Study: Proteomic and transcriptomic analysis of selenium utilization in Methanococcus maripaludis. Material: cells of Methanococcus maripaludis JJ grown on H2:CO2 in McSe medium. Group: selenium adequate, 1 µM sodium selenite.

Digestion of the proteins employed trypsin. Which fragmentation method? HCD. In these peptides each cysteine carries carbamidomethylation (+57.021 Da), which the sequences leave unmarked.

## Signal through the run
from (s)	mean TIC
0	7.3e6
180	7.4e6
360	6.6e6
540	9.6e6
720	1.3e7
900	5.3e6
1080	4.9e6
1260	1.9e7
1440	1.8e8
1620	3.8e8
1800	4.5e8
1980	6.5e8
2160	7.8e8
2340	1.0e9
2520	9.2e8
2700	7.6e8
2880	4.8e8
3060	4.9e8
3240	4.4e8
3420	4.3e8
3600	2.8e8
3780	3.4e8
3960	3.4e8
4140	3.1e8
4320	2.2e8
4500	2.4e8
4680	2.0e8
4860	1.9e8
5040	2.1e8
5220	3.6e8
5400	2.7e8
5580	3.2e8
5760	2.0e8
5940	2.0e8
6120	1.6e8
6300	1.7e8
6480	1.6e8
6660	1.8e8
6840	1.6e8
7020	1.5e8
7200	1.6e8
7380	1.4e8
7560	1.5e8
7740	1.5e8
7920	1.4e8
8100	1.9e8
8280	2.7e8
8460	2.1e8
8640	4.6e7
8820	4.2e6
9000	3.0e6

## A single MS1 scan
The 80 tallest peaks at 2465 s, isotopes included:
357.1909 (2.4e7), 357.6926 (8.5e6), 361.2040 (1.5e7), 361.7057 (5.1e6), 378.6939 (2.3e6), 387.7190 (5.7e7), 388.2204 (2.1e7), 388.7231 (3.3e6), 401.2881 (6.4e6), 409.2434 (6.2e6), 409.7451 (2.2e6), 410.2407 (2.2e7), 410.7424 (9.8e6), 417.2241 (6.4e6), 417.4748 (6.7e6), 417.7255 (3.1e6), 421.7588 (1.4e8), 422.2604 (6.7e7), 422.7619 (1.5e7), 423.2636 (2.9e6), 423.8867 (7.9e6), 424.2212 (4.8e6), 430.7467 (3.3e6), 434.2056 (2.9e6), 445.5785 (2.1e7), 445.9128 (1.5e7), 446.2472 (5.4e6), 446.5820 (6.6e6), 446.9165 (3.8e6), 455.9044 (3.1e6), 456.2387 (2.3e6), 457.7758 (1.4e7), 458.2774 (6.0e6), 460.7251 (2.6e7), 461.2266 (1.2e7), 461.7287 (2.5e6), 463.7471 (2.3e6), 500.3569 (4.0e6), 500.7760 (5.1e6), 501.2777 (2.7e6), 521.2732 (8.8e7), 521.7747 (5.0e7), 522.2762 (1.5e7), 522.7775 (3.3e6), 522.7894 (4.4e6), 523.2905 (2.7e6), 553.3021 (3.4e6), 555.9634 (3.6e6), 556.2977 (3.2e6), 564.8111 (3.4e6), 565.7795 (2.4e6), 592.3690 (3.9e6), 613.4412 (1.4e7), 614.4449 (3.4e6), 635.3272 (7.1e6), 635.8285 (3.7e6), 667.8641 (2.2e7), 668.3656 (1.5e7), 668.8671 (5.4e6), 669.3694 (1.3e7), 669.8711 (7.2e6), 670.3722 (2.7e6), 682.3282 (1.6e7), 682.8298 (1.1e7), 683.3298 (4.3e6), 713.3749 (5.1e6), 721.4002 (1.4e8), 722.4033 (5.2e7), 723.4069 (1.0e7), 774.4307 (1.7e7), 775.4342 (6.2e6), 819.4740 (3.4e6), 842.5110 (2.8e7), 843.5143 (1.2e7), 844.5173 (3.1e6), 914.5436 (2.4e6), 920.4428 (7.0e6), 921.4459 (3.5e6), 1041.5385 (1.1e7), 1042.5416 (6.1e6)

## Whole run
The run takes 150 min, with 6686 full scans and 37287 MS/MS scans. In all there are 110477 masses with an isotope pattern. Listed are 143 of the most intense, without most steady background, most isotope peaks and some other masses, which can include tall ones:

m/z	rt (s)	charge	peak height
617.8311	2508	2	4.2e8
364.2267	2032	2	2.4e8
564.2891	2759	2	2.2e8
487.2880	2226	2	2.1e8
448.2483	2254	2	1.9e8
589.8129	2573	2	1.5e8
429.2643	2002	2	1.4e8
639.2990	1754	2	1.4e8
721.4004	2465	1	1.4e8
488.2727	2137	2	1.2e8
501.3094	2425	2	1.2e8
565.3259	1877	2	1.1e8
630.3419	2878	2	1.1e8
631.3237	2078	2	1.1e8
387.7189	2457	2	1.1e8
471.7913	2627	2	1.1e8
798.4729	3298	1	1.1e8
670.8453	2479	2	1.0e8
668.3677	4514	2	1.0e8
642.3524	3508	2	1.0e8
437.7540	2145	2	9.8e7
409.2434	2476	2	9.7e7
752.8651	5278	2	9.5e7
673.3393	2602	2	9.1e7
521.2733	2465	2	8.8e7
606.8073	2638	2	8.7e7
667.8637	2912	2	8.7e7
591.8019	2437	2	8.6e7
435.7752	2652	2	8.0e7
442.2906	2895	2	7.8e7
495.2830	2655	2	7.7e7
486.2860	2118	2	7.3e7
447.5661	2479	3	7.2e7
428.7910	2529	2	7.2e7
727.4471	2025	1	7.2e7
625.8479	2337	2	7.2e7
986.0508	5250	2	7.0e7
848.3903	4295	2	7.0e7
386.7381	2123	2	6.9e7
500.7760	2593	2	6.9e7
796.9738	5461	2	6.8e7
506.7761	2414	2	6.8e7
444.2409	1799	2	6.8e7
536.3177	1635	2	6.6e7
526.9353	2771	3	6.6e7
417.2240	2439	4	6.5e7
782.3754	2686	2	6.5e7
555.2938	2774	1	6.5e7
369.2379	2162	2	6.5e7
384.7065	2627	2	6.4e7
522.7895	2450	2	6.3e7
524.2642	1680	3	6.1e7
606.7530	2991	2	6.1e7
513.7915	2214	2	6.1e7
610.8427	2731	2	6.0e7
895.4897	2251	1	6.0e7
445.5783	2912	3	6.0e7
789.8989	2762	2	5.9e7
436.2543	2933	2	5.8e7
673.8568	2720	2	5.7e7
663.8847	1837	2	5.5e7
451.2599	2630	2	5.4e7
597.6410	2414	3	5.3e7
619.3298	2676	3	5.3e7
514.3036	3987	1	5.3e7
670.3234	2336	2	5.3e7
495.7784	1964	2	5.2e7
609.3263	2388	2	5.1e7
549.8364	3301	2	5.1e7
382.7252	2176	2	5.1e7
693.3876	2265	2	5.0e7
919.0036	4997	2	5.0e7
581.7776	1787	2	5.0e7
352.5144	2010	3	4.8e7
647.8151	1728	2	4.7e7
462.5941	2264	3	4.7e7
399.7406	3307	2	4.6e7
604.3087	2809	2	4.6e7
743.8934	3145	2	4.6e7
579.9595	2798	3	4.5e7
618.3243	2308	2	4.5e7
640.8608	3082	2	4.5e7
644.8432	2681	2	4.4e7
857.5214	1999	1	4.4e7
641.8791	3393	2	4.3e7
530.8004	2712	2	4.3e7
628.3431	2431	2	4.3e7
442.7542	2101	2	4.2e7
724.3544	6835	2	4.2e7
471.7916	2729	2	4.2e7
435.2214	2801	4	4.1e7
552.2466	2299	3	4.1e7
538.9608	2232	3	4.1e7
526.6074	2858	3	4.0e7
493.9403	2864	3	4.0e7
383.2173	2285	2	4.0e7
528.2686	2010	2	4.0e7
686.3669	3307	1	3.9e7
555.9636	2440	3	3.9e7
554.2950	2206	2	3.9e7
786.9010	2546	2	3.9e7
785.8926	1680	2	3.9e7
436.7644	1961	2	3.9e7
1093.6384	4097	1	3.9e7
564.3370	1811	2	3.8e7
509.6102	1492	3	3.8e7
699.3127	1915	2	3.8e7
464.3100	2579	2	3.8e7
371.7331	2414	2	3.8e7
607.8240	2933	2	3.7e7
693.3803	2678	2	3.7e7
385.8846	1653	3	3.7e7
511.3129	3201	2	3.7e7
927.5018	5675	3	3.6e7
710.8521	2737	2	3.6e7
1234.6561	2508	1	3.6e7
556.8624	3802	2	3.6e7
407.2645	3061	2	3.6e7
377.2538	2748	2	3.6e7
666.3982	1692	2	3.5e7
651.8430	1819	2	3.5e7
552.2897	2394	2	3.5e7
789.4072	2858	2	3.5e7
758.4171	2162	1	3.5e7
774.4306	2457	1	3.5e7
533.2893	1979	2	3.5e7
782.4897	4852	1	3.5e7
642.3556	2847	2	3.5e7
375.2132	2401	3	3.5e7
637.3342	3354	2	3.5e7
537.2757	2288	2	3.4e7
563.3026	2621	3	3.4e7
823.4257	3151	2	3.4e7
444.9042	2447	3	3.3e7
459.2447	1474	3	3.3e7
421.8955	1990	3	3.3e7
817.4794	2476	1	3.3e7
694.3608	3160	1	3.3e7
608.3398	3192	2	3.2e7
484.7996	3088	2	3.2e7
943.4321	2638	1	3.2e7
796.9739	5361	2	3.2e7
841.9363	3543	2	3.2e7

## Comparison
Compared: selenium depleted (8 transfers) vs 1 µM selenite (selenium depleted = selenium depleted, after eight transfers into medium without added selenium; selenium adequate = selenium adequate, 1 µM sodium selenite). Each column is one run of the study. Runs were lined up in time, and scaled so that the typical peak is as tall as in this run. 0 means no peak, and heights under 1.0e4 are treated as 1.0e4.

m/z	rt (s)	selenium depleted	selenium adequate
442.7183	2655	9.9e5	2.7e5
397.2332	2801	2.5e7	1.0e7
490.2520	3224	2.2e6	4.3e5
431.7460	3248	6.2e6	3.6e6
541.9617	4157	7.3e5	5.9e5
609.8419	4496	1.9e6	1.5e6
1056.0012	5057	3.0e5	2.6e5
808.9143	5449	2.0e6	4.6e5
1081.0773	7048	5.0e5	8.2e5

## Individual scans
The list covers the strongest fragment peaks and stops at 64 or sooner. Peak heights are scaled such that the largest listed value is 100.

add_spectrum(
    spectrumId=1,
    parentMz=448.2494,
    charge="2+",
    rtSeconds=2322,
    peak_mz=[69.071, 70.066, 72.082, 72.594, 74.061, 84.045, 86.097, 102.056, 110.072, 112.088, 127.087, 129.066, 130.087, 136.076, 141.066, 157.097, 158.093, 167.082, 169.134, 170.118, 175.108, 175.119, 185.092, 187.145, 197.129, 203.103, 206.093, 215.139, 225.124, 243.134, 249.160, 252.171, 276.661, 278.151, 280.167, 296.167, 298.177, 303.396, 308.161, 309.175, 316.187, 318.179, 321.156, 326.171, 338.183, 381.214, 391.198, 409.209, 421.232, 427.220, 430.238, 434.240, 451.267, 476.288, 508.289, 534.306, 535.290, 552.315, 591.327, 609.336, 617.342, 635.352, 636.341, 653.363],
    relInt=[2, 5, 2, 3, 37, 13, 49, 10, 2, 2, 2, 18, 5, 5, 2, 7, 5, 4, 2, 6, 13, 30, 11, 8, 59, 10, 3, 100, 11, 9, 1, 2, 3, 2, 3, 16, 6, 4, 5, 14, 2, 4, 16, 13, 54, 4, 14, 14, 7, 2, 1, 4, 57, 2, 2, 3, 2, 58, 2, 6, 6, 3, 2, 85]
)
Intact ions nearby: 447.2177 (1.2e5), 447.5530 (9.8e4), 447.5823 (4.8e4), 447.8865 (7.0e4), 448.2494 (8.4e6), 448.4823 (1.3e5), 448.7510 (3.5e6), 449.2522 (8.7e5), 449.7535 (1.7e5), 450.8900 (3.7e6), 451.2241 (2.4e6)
Peak identities: 175.119 -> y(1) | 338.183 -> y(2) | 451.267 -> y(3) | 552.315 -> y(4) | 276.661 -> y(4)²⁺ | 653.363 -> y(5) | 243.134 -> b(2) | 158.093 -> y(1)-NH3 | 321.156 -> y(2)-NH3 | 434.240 -> y(3)-NH3 | 534.306 -> y(4)-H2O | 535.290 -> y(4)-NH3 | 635.352 -> y(5)-H2O | 636.341 -> y(5)-NH3 | 318.179 -> y(5)-H2O²⁺ | 225.124 -> b(2)-H2O | 326.171 -> b(3)-H2O | 427.220 -> b(4)-H2O | 102.056 -> a(1) | 215.139 -> a(2) | 316.187 -> a(3) | 175.108 -> internal TT-CO | 185.092 -> internal TT-H2O | 203.103 -> internal TT | 74.061 -> T immonium | 84.045 -> E-H2O immonium | 86.097 -> L/I immonium | 112.088 -> R-NH3 immonium | 136.076 -> Y immonium
Leading candidate: EITTIYR, probability 0.99

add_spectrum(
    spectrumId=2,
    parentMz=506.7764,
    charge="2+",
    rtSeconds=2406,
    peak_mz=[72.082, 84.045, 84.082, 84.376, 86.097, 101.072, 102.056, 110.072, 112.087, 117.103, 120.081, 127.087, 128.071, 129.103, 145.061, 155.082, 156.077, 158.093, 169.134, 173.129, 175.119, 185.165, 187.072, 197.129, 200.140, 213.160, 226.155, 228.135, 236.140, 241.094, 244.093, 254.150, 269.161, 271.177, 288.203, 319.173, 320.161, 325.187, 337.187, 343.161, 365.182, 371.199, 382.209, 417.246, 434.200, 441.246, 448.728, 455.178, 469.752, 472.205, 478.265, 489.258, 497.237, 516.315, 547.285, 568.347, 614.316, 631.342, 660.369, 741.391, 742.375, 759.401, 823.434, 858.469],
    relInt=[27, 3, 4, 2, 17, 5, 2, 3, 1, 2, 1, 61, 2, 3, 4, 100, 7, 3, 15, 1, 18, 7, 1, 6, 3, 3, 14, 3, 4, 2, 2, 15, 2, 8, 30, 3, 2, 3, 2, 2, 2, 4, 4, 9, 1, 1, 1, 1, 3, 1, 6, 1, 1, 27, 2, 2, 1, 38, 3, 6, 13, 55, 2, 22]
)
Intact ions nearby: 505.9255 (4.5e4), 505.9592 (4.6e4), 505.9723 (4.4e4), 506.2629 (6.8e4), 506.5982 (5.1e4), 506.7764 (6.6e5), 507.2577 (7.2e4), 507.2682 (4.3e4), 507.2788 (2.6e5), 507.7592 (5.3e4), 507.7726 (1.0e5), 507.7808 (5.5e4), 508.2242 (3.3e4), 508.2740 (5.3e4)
Peak identities: 175.119 -> y(1) | 288.203 -> y(2) | 417.246 -> y(3) | 516.315 -> y(4) | 631.342 -> y(5) | 759.401 -> y(6) | 858.469 -> y(7) | 478.265 -> y(8)²⁺ | 155.082 -> b(2) | 254.150 -> b(3) | 382.209 -> b(4) | 497.237 -> b(5) | 158.093 -> y(1)-NH3 | 271.177 -> y(2)-NH3 | 614.316 -> y(5)-NH3 | 741.391 -> y(6)-H2O | 742.375 -> y(6)-NH3 | 371.199 -> y(6)-H2O²⁺ | 469.752 -> y(8)-NH3²⁺ | 236.140 -> b(3)-H2O | 365.182 -> b(4)-NH3 | 127.087 -> a(2) | 226.155 -> a(3) | 169.134 -> internal PV-CO | 197.129 -> internal PV | 200.140 -> internal VQ-CO | 228.135 -> internal VQ | 244.093 -> internal QD | 325.187 -> internal PVQ | 343.161 -> internal VQD | 472.205 -> internal QDVE | 72.082 -> V immonium | 84.045 -> E-H2O immonium | 86.097 -> L/I immonium | 101.072 -> Q immonium | 102.056 -> E immonium | 112.087 -> R-NH3 immonium
Leading candidate: GPVQDVEIR, probability 0.99

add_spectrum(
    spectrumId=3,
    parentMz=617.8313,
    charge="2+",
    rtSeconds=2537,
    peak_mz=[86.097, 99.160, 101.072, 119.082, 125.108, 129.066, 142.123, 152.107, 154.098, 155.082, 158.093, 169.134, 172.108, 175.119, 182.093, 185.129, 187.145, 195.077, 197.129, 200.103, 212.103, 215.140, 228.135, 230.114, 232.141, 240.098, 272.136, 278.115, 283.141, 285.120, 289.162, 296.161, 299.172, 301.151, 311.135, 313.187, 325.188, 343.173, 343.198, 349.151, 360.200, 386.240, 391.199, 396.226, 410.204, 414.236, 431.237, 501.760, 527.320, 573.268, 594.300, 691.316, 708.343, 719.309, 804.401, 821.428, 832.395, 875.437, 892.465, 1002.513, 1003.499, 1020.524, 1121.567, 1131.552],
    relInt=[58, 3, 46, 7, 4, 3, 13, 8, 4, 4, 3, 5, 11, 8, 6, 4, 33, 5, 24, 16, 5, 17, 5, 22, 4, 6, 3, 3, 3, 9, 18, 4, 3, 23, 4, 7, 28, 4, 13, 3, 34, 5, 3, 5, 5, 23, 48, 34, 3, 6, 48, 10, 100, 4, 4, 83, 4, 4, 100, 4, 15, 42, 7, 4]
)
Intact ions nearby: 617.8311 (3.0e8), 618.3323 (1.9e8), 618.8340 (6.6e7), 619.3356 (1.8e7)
Peak identities: 175.119 -> y(1) | 232.141 -> y(2) | 289.162 -> y(3) | 360.200 -> y(4) | 431.237 -> y(5) | 594.300 -> y(6) | 708.343 -> y(7) | 821.428 -> y(8) | 892.465 -> y(9) | 1020.524 -> y(10) | 1121.567 -> y(11) | 215.140 -> b(2) | 343.198 -> b(3) | 414.236 -> b(4) | 527.320 -> b(5) | 158.093 -> y(1)-NH3 | 272.136 -> y(3)-NH3 | 343.173 -> y(4)-NH3 | 691.316 -> y(7)-NH3 | 804.401 -> y(8)-NH3 | 875.437 -> y(9)-NH3 | 1003.499 -> y(10)-NH3 | 197.129 -> b(2)-H2O | 325.188 -> b(3)-H2O | 396.226 -> b(4)-H2O | 187.145 -> a(2) | 386.240 -> a(4) | 129.066 -> internal AG | 172.108 -> internal QA-CO | 185.129 -> internal AL | 200.103 -> internal QA | 212.103 -> internal TQ-H2O | 228.135 -> internal LN | 230.114 -> internal TQ | 278.115 -> internal NY | 283.141 -> internal TQA-H2O | 299.172 -> internal ALN | 301.151 -> internal TQA | 313.187 -> internal QAL | 349.151 -> internal NYA | 391.199 -> internal LNY | 86.097 -> L/I immonium | 101.072 -> Q immonium
Leading candidate: LTQALNYAAGGR, probability 0.99

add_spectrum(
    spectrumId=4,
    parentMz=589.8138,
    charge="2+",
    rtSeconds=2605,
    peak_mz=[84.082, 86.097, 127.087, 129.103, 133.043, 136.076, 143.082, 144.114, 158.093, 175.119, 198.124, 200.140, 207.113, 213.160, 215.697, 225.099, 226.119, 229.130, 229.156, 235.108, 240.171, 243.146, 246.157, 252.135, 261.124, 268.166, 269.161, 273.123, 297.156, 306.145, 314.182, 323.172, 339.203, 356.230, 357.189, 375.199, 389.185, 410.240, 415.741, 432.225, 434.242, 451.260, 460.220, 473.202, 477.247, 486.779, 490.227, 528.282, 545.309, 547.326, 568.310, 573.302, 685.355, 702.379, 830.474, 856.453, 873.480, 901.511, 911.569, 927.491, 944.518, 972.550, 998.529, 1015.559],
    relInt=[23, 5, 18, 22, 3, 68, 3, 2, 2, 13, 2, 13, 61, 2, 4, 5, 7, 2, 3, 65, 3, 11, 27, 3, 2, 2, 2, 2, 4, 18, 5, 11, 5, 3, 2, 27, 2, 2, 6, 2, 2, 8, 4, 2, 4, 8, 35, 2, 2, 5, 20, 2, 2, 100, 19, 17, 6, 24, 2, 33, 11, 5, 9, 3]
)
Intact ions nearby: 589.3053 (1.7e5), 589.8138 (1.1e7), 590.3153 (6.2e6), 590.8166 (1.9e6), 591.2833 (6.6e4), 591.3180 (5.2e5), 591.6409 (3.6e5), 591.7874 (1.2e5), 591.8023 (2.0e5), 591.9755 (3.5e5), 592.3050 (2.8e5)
Peak identities: 175.119 -> y(1) | 246.157 -> y(2) | 375.199 -> y(3) | 490.227 -> y(4) | 702.379 -> y(6) | 873.480 -> y(7) | 944.518 -> y(8) | 1015.559 -> y(9) | 235.108 -> b(2) | 306.145 -> b(3) | 477.247 -> b(4) | 158.093 -> y(1)-NH3 | 229.130 -> y(2)-NH3 | 357.189 -> y(3)-H2O | 473.202 -> y(4)-NH3 | 685.355 -> y(6)-NH3 | 856.453 -> y(7)-NH3 | 927.491 -> y(8)-NH3 | 998.529 -> y(9)-NH3 | 460.220 -> b(4)-NH3 | 573.302 -> b(5)-NH3 | 207.113 -> a(2) | 143.082 -> internal AA | 213.160 -> internal LV | 243.146 -> internal AK(+43.01) | 314.182 -> internal AAK(+43.01) | 356.230 -> internal AK(+43.01)L | 86.097 -> L/I immonium | 136.076 -> Y immonium
Leading candidate: YAAK(+43.01)LVDEAR, probability 0.85

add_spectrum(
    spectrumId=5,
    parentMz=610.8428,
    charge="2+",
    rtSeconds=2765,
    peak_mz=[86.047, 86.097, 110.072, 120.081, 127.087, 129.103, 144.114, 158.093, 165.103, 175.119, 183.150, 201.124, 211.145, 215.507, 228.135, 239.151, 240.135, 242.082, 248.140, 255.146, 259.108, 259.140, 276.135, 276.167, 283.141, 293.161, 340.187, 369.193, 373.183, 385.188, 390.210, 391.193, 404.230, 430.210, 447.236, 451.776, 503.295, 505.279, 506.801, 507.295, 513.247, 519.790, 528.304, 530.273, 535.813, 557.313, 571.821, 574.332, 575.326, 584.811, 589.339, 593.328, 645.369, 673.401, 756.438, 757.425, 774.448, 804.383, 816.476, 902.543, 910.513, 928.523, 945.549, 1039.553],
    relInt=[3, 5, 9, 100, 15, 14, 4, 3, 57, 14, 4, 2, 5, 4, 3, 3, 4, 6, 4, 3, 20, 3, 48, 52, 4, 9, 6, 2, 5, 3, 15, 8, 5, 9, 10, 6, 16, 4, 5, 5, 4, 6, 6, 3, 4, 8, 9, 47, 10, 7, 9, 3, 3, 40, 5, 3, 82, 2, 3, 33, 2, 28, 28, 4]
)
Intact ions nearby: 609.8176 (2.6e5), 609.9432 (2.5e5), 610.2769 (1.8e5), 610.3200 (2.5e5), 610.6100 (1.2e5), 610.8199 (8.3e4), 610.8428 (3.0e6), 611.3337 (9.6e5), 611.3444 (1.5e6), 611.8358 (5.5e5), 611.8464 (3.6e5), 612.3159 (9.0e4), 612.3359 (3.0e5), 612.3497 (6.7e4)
Peak identities: 175.119 -> y(1) | 276.167 -> y(2) | 390.210 -> y(3) | 503.295 -> y(4) | 574.332 -> y(5) | 673.401 -> y(6) | 774.448 -> y(7) | 945.549 -> y(8) | 276.135 -> b(2) | 447.236 -> b(3) | 158.093 -> y(1)-NH3 | 259.140 -> y(2)-NH3 | 373.183 -> y(3)-NH3 | 756.438 -> y(7)-H2O | 757.425 -> y(7)-NH3 | 928.523 -> y(8)-NH3 | 528.304 -> y(9)-H2O²⁺ | 259.108 -> b(2)-NH3 | 430.210 -> b(3)-NH3 | 530.273 -> b(4)-H2O | 248.140 -> a(2) | 201.124 -> internal TV | 228.135 -> internal IN | 86.097 -> L/I immonium | 120.081 -> F immonium
Leading candidate: FQK(+43.01)TVAINTR, probability 0.90

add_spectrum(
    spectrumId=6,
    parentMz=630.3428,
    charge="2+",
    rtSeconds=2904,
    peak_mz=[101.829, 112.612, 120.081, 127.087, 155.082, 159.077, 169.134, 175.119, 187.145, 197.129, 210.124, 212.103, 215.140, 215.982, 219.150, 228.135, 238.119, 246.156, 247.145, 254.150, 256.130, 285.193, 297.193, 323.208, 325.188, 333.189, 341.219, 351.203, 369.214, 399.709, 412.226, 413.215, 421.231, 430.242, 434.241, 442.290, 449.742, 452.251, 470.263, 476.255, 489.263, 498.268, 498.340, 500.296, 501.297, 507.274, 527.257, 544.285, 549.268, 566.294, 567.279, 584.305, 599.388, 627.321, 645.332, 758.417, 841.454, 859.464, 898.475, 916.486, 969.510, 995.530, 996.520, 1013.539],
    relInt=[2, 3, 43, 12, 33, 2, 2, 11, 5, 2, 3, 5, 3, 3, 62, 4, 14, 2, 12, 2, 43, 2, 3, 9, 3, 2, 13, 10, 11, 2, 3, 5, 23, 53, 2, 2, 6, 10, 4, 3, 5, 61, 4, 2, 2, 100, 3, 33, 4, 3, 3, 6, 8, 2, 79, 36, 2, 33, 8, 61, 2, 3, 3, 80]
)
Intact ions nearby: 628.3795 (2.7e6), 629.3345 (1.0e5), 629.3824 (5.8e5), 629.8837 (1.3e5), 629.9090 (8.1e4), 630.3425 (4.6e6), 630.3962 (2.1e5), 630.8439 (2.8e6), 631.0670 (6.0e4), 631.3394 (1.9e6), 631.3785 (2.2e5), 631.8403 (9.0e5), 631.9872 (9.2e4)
Peak identities: 175.119 -> y(1) | 246.156 -> y(2) | 333.189 -> y(3) | 430.242 -> y(4) | 544.285 -> y(5) | 645.332 -> y(6) | 758.417 -> y(7) | 859.464 -> y(8) | 916.486 -> y(9) | 1013.539 -> y(10) | 507.274 -> y(10)²⁺ | 247.145 -> b(2) | 412.226 -> y(4)-H2O | 413.215 -> y(4)-NH3 | 527.257 -> y(5)-NH3 | 627.321 -> y(6)-H2O | 841.454 -> y(8)-H2O | 421.231 -> y(8)-H2O²⁺ | 898.475 -> y(9)-H2O | 449.742 -> y(9)-H2O²⁺ | 995.530 -> y(10)-H2O | 498.268 -> y(10)-H2O²⁺ | 996.520 -> b(10)-H2O | 219.150 -> a(2) | 127.087 -> internal PG-CO | 155.082 -> internal PG | 159.077 -> internal GT | 169.134 -> internal VP-CO | 187.145 -> internal TL-CO | 197.129 -> internal VP | 212.103 -> internal NP | 215.140 -> internal TL | 238.119 -> internal PGT-H2O | 254.150 -> internal VPG | 256.130 -> internal PGT | 369.214 -> internal PGTL | 470.263 -> internal PGTLT | 584.305 -> internal PGTLTN | 120.081 -> F immonium
Leading candidate: FVPGTLTNPSAR, probability 0.99

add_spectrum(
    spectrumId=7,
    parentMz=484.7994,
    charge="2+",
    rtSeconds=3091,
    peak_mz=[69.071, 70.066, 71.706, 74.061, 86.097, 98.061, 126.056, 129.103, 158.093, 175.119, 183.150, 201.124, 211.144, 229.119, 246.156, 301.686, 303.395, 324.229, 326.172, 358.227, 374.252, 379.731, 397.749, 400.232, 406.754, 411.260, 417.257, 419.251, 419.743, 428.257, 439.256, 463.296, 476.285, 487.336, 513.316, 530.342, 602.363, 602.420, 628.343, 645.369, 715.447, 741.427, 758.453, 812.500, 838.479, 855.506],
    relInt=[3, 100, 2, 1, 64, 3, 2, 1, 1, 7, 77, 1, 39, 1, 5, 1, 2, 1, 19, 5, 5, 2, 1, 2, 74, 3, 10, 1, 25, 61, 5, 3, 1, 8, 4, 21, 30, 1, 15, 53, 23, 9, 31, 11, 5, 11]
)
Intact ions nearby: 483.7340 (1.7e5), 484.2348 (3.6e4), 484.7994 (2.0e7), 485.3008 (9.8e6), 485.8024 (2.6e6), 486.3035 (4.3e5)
Peak identities: 175.119 -> y(1) | 246.156 -> y(2) | 417.257 -> y(3) | 530.342 -> y(4) | 645.369 -> y(5) | 758.453 -> y(6) | 379.731 -> y(6)²⁺ | 855.506 -> y(7) | 428.257 -> y(7)²⁺ | 211.144 -> b(2) | 324.229 -> b(3) | 439.256 -> b(4) | 158.093 -> y(1)-NH3 | 400.232 -> y(3)-NH3 | 513.316 -> y(4)-NH3 | 628.343 -> y(5)-NH3 | 741.427 -> y(6)-NH3 | 838.479 -> y(7)-NH3 | 419.251 -> y(7)-H2O²⁺ | 419.743 -> y(7)-NH3²⁺ | 183.150 -> a(2) | 411.260 -> a(4) | 476.285 -> p-NH3²⁺ | 201.124 -> internal LD-CO | 229.119 -> internal LD | 326.172 -> internal PLD | 70.066 -> P immonium | 86.097 -> L/I immonium
Leading candidate: IPLDIK(+43.01)AR, probability 0.90

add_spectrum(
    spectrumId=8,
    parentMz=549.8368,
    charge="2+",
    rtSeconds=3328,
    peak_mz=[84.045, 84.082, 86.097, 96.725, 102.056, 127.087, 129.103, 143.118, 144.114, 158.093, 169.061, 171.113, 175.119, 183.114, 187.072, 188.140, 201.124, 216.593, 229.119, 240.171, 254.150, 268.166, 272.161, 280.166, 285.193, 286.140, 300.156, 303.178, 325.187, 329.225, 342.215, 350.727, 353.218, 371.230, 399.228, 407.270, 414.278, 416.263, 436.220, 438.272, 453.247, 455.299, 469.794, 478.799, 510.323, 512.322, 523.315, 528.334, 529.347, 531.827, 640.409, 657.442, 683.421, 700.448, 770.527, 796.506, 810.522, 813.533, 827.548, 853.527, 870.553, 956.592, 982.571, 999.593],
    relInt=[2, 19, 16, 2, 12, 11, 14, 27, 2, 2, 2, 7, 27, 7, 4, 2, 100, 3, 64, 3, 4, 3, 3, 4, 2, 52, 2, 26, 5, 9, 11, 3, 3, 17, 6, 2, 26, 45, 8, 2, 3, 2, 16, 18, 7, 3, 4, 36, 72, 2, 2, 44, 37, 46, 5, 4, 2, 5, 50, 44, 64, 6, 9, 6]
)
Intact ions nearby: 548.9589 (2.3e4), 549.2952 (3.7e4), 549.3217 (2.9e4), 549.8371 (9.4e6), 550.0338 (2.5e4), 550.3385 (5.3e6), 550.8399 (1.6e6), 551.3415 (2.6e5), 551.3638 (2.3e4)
Peak identities: 175.119 -> y(1) | 303.178 -> y(2) | 416.263 -> y(3) | 529.347 -> y(4) | 700.448 -> y(5) | 350.727 -> y(5)²⁺ | 813.533 -> y(6) | 407.270 -> y(6)²⁺ | 870.553 -> y(7) | 999.593 -> y(8) | 229.119 -> b(2) | 286.140 -> b(3) | 399.228 -> b(4) | 158.093 -> y(1)-NH3 | 512.322 -> y(4)-NH3 | 853.527 -> y(7)-NH3 | 982.571 -> y(8)-NH3 | 201.124 -> a(2) | 371.230 -> a(4) | 143.118 -> internal GI-CO | 169.061 -> internal EG-H2O | 171.113 -> internal GI | 187.072 -> internal EG | 285.193 -> internal IK(+43.01) | 300.156 -> internal EGI | 342.215 -> internal GIK(+43.01) | 455.299 -> internal GIK(+43.01)L | 84.045 -> E-H2O immonium | 86.097 -> L/I immonium | 102.056 -> E immonium
Leading candidate: VEGIK(+43.01)LIQR, probability 0.80; (+43.01)-VEGIKLIQR, probability 0.05

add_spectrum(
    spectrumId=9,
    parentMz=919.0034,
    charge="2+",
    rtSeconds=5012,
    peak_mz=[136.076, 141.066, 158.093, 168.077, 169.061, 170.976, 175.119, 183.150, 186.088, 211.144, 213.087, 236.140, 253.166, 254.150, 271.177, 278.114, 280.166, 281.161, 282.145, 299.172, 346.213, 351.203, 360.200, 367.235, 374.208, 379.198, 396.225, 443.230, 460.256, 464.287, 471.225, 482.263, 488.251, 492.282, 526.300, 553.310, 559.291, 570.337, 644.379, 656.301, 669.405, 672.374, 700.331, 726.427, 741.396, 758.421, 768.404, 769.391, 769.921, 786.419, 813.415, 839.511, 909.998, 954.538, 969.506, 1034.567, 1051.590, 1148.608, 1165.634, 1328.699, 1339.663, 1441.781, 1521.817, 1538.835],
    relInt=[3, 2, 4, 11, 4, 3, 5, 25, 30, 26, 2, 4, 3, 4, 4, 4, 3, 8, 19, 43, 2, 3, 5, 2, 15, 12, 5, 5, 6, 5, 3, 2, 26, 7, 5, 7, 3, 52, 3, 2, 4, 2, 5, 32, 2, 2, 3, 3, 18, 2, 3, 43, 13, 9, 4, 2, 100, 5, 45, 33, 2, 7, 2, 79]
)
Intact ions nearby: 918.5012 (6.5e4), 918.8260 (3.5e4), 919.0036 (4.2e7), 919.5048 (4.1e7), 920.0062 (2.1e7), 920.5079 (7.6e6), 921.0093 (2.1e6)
Peak identities: 175.119 -> y(1) | 360.200 -> y(3) | 570.337 -> y(5) | 669.405 -> y(6) | 726.427 -> y(7) | 839.511 -> y(8) | 954.538 -> y(9) | 1051.590 -> y(10) | 526.300 -> y(10)²⁺ | 1165.634 -> y(11) | 1328.699 -> y(12) | 1441.781 -> y(13) | 1538.835 -> y(14) | 769.921 -> y(14)²⁺ | 186.088 -> b(2) | 299.172 -> b(3) | 396.225 -> b(4) | 672.374 -> b(6) | 786.419 -> b(7) | 553.310 -> y(5)-NH3 | 1034.567 -> y(10)-NH3 | 1148.608 -> y(11)-NH3 | 1521.817 -> y(14)-NH3 | 168.077 -> b(2)-H2O | 169.061 -> b(2)-NH3 | 281.161 -> b(3)-H2O | 282.145 -> b(3)-NH3 | 379.198 -> b(4)-NH3 | 492.282 -> b(5)-NH3 | 768.404 -> b(7)-H2O | 769.391 -> b(7)-NH3 | 158.093 -> a(2) | 271.177 -> a(3) | 644.379 -> a(6) | 758.421 -> a(7) | 909.998 -> p-H2O²⁺ | 183.150 -> internal IP-CO | 211.144 -> internal IP | 213.087 -> internal PD | 254.150 -> internal GVP | 278.114 -> internal YN | 367.235 -> internal IGVP | 374.208 -> internal PLY | 482.263 -> internal PDIGV | 488.251 -> internal PLYN | 700.331 -> internal PLYNPD | 136.076 -> Y immonium
Leading candidate: QGIPLYNPDIGVPLGQR, probability 0.99

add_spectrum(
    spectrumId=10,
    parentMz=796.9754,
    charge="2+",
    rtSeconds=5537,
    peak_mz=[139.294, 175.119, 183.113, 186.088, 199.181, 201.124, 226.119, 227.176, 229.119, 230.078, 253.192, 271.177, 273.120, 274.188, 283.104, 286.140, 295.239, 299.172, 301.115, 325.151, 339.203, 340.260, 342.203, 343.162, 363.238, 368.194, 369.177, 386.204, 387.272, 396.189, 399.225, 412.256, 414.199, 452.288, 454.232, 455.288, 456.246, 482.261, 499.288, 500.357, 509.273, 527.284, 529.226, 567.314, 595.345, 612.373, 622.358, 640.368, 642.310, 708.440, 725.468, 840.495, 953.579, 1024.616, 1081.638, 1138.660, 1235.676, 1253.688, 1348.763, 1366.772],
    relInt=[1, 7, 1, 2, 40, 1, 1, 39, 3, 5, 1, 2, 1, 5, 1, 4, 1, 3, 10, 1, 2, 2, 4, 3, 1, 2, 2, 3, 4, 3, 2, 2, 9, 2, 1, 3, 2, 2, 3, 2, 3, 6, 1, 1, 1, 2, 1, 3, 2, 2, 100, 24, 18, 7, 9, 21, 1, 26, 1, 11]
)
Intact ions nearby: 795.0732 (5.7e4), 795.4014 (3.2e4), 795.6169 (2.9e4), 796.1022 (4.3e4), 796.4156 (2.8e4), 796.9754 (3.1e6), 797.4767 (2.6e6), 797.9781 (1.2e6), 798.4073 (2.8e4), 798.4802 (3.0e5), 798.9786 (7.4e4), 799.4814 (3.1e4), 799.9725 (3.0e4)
Peak identities: 175.119 -> y(1) | 274.188 -> y(2) | 387.272 -> y(3) | 500.357 -> y(4) | 725.468 -> y(6) | 840.495 -> y(7) | 953.579 -> y(8) | 1024.616 -> y(9) | 1081.638 -> y(10) | 1138.660 -> y(11) | 1253.688 -> y(12) | 1366.772 -> y(13) | 227.176 -> b(2) | 340.260 -> b(3) | 455.288 -> b(4) | 640.368 -> b(7) | 708.440 -> y(6)-NH3 | 1235.676 -> y(12)-H2O | 1348.763 -> y(13)-H2O | 622.358 -> b(7)-H2O | 199.181 -> a(2) | 612.373 -> a(7) | 186.088 -> internal GGA | 201.124 -> internal LD-CO | 226.119 -> internal PQ | 229.119 -> internal LD | 230.078 -> internal DGG | 286.140 -> internal LDG | 299.172 -> internal GGAI | 301.115 -> internal DGGA | 339.203 -> internal PQL | 342.203 -> internal LLD | 343.162 -> internal LDGG | 399.225 -> internal LLDG | 452.288 -> internal PQLI | 454.232 -> internal IDPQ
Leading candidate: LLLDGGAIDPQLIVR, probability 0.99

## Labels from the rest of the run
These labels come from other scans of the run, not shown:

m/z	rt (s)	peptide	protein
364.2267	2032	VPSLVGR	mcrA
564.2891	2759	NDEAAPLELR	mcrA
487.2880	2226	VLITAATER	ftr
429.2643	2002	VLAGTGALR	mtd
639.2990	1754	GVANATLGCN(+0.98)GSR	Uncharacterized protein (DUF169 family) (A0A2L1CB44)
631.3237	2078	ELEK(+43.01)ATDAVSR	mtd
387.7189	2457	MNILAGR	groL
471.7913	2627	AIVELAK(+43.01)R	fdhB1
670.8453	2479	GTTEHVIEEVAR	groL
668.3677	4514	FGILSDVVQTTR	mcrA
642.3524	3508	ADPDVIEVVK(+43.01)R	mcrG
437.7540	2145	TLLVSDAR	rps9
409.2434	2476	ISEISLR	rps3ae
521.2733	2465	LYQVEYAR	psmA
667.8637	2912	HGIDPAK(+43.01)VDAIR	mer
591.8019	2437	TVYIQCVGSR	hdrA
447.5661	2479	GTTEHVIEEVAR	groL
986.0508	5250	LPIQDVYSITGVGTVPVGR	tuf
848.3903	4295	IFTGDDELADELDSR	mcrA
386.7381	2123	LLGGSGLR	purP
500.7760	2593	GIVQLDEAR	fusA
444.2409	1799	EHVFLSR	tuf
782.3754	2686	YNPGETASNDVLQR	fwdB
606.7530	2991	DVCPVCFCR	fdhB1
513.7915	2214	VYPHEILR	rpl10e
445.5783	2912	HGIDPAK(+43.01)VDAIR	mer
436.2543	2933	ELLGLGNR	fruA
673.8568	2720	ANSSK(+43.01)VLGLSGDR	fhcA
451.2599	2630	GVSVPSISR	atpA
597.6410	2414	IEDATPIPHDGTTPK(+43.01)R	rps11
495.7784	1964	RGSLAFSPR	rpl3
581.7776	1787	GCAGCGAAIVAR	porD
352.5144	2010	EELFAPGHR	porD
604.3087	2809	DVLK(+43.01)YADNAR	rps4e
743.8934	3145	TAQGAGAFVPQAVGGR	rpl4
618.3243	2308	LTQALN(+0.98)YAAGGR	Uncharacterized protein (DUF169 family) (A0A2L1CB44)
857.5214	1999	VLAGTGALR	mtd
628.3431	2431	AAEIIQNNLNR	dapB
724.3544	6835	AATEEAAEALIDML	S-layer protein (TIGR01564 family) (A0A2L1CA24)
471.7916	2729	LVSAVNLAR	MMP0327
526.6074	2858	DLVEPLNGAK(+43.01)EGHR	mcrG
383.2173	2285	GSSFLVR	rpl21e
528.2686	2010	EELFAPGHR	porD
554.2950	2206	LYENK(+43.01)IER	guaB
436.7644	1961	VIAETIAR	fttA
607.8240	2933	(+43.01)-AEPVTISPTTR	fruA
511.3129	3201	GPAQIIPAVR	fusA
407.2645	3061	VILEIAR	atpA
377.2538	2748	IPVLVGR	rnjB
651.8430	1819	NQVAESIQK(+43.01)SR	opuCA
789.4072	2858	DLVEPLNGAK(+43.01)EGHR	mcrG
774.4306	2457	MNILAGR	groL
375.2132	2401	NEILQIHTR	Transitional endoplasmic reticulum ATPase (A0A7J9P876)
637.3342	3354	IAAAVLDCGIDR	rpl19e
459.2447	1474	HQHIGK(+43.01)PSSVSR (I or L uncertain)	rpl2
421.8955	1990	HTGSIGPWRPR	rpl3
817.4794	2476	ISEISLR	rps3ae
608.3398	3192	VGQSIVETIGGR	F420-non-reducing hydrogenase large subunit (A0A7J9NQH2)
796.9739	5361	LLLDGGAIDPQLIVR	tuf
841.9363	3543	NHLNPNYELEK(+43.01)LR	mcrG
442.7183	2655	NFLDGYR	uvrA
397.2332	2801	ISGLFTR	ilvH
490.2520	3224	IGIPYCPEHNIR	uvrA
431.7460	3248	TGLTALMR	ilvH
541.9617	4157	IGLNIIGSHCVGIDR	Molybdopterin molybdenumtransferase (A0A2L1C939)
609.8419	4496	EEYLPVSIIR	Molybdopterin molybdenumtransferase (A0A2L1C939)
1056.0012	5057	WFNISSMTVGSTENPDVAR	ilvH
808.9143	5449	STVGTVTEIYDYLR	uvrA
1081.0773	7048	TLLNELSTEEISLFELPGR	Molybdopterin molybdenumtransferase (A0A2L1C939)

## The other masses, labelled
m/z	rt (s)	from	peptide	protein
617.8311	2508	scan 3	LTQALNYAAGGR	Uncharacterized protein (DUF169 family) (A0A2L1CB44)
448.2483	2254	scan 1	EITTIYR	mcrG
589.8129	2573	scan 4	YAAK(+43.01)LVDEAR	mtd
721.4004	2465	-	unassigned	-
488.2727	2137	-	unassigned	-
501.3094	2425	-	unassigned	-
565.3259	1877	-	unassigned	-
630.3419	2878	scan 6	FVPGTLTNPSAR	rps2
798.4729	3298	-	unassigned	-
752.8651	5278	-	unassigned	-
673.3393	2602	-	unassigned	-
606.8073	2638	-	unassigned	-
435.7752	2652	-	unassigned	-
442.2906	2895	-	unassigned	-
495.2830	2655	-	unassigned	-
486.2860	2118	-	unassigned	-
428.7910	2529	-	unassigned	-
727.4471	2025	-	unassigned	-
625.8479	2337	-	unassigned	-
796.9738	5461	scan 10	LLLDGGAIDPQLIVR	tuf
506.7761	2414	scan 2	GPVQDVEIR	cdhA
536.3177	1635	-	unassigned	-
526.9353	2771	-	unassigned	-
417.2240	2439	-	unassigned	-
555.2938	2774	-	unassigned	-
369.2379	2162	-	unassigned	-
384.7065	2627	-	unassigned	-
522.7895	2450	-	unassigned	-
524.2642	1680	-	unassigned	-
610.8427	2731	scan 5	FQK(+43.01)TVAINTR	rpl1
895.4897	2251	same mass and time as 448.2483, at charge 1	EITTIYR	mcrG
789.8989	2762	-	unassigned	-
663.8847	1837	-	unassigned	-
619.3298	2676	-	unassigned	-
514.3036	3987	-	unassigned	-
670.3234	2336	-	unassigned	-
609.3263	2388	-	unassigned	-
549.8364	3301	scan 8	VEGIK(+43.01)LIQR (site uncertain)	fruA
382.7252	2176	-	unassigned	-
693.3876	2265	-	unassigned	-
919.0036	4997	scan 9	QGIPLYNPDIGVPLGQR	mcrA
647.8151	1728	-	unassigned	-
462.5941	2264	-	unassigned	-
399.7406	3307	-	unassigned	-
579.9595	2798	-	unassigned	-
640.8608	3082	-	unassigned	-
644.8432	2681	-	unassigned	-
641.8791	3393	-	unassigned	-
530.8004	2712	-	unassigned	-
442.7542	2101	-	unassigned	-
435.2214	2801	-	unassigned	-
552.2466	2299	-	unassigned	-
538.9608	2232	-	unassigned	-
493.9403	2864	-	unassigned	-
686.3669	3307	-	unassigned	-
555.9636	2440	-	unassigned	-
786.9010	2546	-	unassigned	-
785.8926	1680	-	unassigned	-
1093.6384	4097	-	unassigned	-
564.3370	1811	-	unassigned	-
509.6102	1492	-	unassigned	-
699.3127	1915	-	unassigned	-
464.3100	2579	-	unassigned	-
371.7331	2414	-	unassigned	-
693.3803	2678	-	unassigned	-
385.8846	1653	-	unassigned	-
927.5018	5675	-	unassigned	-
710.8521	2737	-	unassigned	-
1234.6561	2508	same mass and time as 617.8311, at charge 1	LTQALNYAAGGR	Uncharacterized protein (DUF169 family) (A0A2L1CB44)
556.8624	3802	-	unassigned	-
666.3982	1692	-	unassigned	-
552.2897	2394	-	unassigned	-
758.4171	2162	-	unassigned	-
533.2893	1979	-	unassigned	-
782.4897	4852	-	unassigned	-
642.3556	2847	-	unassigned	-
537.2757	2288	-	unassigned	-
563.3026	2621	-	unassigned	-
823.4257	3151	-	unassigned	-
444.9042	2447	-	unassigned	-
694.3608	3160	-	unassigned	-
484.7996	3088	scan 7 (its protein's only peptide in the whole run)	IPLDIK(+43.01)AR	MMP0704 (rests on one peptide)
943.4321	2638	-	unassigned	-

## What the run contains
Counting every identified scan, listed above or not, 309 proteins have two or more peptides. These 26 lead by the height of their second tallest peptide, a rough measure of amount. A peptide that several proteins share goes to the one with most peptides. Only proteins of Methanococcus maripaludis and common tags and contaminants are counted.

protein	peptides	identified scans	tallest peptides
Methyl-coenzyme M reductase subunit alpha (mcrA, A0A7J9PKB0)	47	299	2.4e8 2.2e8 1.0e8
Uncharacterized protein (DUF169 family) (HNP85_001352, A0A2L1CB44)	6	227	4.2e8 1.4e8 2.2e6
F420-dependent methylenetetrahydromethanopterin dehydrogenase (mtd, Q6M099)	10	48	1.5e8 1.4e8 1.1e8
Thermosome subunit (groL, A0A2L1CBG1)	19	145	1.1e8 1.0e8 3.0e7
Methyl-coenzyme M reductase subunit gamma (mcrG, A0A2L1CBG2)	20	95	1.9e8 1.0e8 4.0e7
Elongation factor 1-alpha (tuf, Q6LXI1)	16	120	7.0e7 6.8e7 6.8e7
F420-dependent formate dehydrogenase 1 subunit beta (fdhB1, Q6LXQ2)	7	28	1.1e8 6.1e7 1.1e7
Coenzyme F420 hydrogenase subunit alpha (fruA, A0A2L1CBU4)	14	65	5.8e7 5.1e7 3.7e7
Pyruvate ferredoxin oxidoreductase beta subunit (porD, Q9P9E4)	5	23	5.0e7 4.8e7 2.7e6
Large ribosomal subunit protein uL1 (rpl1, Q6M0L0)	6	14	6.0e7 4.3e7 1.4e6
Trypsin (P00761, Sus scrofa), a common contaminant	7	30	1.4e8 3.8e7 7.6e6
Elongation factor 2 (fusA, Q6LXI2)	15	46	6.9e7 3.7e7 1.4e7
A-type ATP synthase subunit A (atpA, Q6LYE7)	12	85	5.4e7 3.6e7 1.0e7
Small ribosomal subunit protein eS1 (rps3ae, Q6LZG0)	9	27	9.7e7 3.6e7 1.8e7
Large ribosomal subunit protein uL3 (rpl3, Q6LX10)	7	25	5.2e7 3.3e7 2.0e7
Large ribosomal subunit protein uL16 (rpl10e, Q6LXR0)	4	11	6.1e7 3.2e7 2.2e7
H(2)/formate:CoB-CoM heterodisulfide,ferredoxin reductase subunit A (hdrA, Q6LWL2)	16	53	8.6e7 2.4e7 1.7e7
Transitional endoplasmic reticulum ATPase (HNP88_000152, A0A7J9P876)	16	45	3.5e7 2.4e7 1.6e7
Large ribosomal subunit protein uL2 (rpl2, Q6LX08)	6	38	3.3e7 2.3e7 1.2e7
5,10-methylenetetrahydromethanopterin reductase (mer, A0A7J9P8K4)	11	51	8.7e7 2.2e7 3.8e6
Acetate--CoA ligase (HNP85_001584, A0A7J9S1Q7)	4	20	2.6e7 2.2e7 3.1e6
Small ribosomal subunit protein uS4 (rps4, Q6LXN0)	6	17	2.5e7 2.1e7 7.2e5
Small ribosomal subunit protein eS4 (rps4e, P62428)	5	12	4.6e7 2.0e7 2.3e5
F420-non-reducing hydrogenase large subunit (HNP85_001409, A0A7J9NQH2)	13	30	3.2e7 1.8e7 1.3e7
Transcription termination factor FttA (fttA, Q6LZD5)	11	27	3.9e7 1.7e7 1.6e7
Proteasome subunit alpha (psmA, Q6M0L9)	4	17	8.8e7 1.7e7 2.0e6

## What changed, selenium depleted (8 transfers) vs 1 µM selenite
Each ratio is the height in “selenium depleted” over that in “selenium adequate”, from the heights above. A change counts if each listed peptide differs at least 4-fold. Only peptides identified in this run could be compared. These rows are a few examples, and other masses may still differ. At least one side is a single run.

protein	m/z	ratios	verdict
UvrABC system protein A (uvrA, A0A2L1C8I6)	808.9143, 490.2520, 442.7183	4.3, 5.1, 3.7	no clear difference
Acetolactate synthase small subunit (ilvH, A0A2L1CA46)	397.2332, 431.7460, 1056.0012	2.5, 1.7, 1.2	no clear difference
Molybdopterin molybdenumtransferase (moeA_1, A0A2L1C939)	609.8419, 1081.0773, 541.9617	1.3, 0.61, 1.2	no clear difference